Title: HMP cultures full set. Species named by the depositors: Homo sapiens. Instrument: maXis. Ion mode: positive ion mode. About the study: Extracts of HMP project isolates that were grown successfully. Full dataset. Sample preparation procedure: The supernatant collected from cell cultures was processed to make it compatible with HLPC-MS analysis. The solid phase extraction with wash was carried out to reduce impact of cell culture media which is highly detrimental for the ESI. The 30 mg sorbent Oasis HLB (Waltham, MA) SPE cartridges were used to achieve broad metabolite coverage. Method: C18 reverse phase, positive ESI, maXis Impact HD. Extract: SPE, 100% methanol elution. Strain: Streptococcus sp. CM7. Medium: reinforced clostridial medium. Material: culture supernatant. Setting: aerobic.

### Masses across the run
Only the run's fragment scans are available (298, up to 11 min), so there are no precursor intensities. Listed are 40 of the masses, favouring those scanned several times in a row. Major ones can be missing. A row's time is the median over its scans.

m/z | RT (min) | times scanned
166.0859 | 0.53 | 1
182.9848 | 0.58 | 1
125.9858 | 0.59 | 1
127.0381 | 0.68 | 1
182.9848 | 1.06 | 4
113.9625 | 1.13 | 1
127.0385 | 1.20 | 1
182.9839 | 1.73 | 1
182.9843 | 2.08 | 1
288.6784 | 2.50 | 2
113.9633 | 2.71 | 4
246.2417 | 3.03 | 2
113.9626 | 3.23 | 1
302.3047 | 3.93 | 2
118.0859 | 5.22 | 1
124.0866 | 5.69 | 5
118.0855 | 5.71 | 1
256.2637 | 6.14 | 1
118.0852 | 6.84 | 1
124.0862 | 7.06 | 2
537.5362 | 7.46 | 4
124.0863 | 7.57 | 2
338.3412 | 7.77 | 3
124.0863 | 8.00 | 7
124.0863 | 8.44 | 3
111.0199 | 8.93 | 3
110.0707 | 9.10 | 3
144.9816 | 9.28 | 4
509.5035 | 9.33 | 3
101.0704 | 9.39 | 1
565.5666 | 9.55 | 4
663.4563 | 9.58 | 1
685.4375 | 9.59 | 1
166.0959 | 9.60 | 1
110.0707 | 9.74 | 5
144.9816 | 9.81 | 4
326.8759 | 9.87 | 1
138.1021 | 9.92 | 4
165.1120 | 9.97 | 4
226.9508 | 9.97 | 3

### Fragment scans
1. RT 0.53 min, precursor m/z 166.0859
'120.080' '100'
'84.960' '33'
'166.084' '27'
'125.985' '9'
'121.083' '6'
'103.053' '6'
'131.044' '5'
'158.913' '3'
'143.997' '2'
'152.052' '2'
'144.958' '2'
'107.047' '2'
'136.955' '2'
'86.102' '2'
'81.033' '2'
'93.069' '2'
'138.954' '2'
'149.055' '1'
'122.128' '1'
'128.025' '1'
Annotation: [M+H]+ of C9H11NO2, probably Phenylalanine, NC(Cc1ccccc1)C(=O)O. This scan alone may not settle the call. Confidence 0.81.
Structure candidates for C9H11NO2 [M+H]+, most likely first: Phenylalanine, NC(Cc1ccccc1)C(=O)O, p=0.81; other, p=0.19
Annotated peaks: 103.053 = C8H7+ loss of CH5NO2; 120.080 = C8H10N+ phenylalanine immonium; 166.084 = C9H12NO2+ precursor

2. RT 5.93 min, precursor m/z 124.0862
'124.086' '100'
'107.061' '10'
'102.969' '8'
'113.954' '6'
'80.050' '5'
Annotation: Ion C6H10N3+, likely [M+H]+ of C6H9N3; structure open. Confidence 0.80.
Structure candidates for C6H9N3 [M+H]+, most likely first: benzene-1,2,4-triamine, Nc1ccc(N)c(N)c1, p=0.26; benzene-1,2,3-triamine, Nc1cccc(N)c1N, p=0.07; other, p=0.67
Annotated peaks: 80.050 = C5H6N+ loss of CH4N2; 107.061 = C6H7N2+ loss of NH3; 124.086 = C6H10N3+ precursor

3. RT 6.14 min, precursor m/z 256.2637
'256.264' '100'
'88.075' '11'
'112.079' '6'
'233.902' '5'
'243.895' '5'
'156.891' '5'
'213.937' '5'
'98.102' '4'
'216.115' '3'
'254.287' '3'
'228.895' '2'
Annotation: Ion C16H34NO+, likely [M+H]+ of C16H33NO; structure open.

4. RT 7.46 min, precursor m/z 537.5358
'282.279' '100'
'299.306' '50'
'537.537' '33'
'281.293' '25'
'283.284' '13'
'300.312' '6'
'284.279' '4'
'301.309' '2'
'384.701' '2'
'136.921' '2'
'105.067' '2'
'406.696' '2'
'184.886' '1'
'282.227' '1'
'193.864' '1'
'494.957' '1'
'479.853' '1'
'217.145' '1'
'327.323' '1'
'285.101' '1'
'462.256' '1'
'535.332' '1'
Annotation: [M+H]+ of C34H68N2O2; a weak lead is N-[2-(hexadecanoylamino)ethyl]hexadecanamide, CCCCCCCCCCCCCCCC(=O)NCCNC(=O)CCCCCCCCCCCCCCC or something close to it. Confidence 0.67.
Annotated peaks: 281.293 = C18H37N2+; 282.279 = C18H36NO+; 299.306 = C18H39N2O+; 537.537 = C34H69N2O2+ precursor

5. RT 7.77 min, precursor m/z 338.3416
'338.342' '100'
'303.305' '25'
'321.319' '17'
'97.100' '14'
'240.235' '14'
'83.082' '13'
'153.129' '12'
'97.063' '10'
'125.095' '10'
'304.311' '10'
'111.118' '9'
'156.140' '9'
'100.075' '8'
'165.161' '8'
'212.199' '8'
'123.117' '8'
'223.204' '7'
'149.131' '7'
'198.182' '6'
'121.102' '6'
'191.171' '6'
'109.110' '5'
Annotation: Likely the lipid FA 22:1 amide (C22H43NO, [M+H]+).

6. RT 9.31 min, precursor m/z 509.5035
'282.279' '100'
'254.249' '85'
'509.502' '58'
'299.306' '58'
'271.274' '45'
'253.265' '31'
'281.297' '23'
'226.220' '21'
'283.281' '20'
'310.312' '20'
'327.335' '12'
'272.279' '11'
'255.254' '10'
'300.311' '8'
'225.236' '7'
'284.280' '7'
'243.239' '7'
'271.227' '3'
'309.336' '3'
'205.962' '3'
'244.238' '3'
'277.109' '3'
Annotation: Ion C32H65N2O2+, likely [M+H]+ of C32H64N2O2; structure open. Confidence 0.94.
Structure candidates for C32H64N2O2 [M+H]+, most likely first: N-[2-(tetradecanoylamino)ethyl]hexadecanamide, CCCCCCCCCCCCCCCC(=O)NCCNC(=O)CCCCCCCCCCCCC, p=0.50; other, p=0.50
Annotated peaks: 253.265 = C16H33N2+; 254.249 = C16H32NO+; 271.274 = C16H35N2O+; 282.279 = C18H36NO+; 299.306 = C18H39N2O+; 327.335 = C20H43N2O+ loss of C12H22O; 509.502 = C32H65N2O2+ precursor

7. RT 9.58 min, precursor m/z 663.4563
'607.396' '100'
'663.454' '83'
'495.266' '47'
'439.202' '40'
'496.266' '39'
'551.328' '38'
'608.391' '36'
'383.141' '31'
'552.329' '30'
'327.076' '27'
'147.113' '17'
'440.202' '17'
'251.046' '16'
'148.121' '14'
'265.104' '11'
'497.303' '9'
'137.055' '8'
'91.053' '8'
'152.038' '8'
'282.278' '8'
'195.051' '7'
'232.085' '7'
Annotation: Ion C42H64O4P+, likely [M+H]+ of C42H63O4P; structure open.

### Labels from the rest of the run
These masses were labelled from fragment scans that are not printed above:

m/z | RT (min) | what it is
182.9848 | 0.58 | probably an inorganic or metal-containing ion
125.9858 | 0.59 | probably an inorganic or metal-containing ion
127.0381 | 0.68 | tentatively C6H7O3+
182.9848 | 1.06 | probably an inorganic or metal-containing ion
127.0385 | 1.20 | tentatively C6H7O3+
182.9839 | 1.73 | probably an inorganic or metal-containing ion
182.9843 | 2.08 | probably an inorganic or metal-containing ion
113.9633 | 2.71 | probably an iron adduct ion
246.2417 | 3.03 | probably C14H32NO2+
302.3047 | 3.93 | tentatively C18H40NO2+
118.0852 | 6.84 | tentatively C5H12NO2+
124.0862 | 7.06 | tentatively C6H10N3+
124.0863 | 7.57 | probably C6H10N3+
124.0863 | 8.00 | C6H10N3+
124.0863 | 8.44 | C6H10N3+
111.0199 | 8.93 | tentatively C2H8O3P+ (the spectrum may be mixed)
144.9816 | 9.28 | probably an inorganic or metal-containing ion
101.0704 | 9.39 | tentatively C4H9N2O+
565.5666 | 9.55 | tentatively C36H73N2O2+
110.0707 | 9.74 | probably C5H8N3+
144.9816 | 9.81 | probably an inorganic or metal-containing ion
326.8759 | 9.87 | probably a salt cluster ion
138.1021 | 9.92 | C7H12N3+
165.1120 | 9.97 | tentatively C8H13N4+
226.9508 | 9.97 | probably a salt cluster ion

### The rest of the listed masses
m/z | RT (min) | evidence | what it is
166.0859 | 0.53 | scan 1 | likely Phenylalanine, C9H11NO2 [M+H]+
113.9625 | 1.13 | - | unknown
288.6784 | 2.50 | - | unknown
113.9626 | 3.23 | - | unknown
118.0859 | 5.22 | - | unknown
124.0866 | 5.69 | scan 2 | probably C6H9N3 [M+H]+
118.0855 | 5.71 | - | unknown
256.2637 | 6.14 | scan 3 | probably C16H33NO [M+H]+
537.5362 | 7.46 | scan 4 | tentatively N-[2-(hexadecanoylamino)ethyl]hexadecanamide or an isomer, C34H68N2O2 [M+H]+, usually a lab contaminant
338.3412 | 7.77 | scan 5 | likely FA 22:1 amide, C22H43NO [M+H]+, usually a lab contaminant
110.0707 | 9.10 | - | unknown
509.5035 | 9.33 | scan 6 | probably C32H64N2O2 [M+H]+
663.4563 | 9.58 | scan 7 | probably C42H63O4P [M+H]+
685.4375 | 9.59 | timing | probably [M+Na]+ of the molecule that gives 663.4563 (C42H63O4P)
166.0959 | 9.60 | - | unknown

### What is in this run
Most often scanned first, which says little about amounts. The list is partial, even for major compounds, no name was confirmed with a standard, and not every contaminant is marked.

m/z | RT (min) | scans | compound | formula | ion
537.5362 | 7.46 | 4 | tentatively N-[2-(hexadecanoylamino)ethyl]hexadecanamide or an isomer, usually a lab contaminant | C34H68N2O2 | [M+H]+
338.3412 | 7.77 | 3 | likely FA 22:1 amide, usually a lab contaminant | C22H43NO | [M+H]+
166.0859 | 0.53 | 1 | likely Phenylalanine | C9H11NO2 | [M+H]+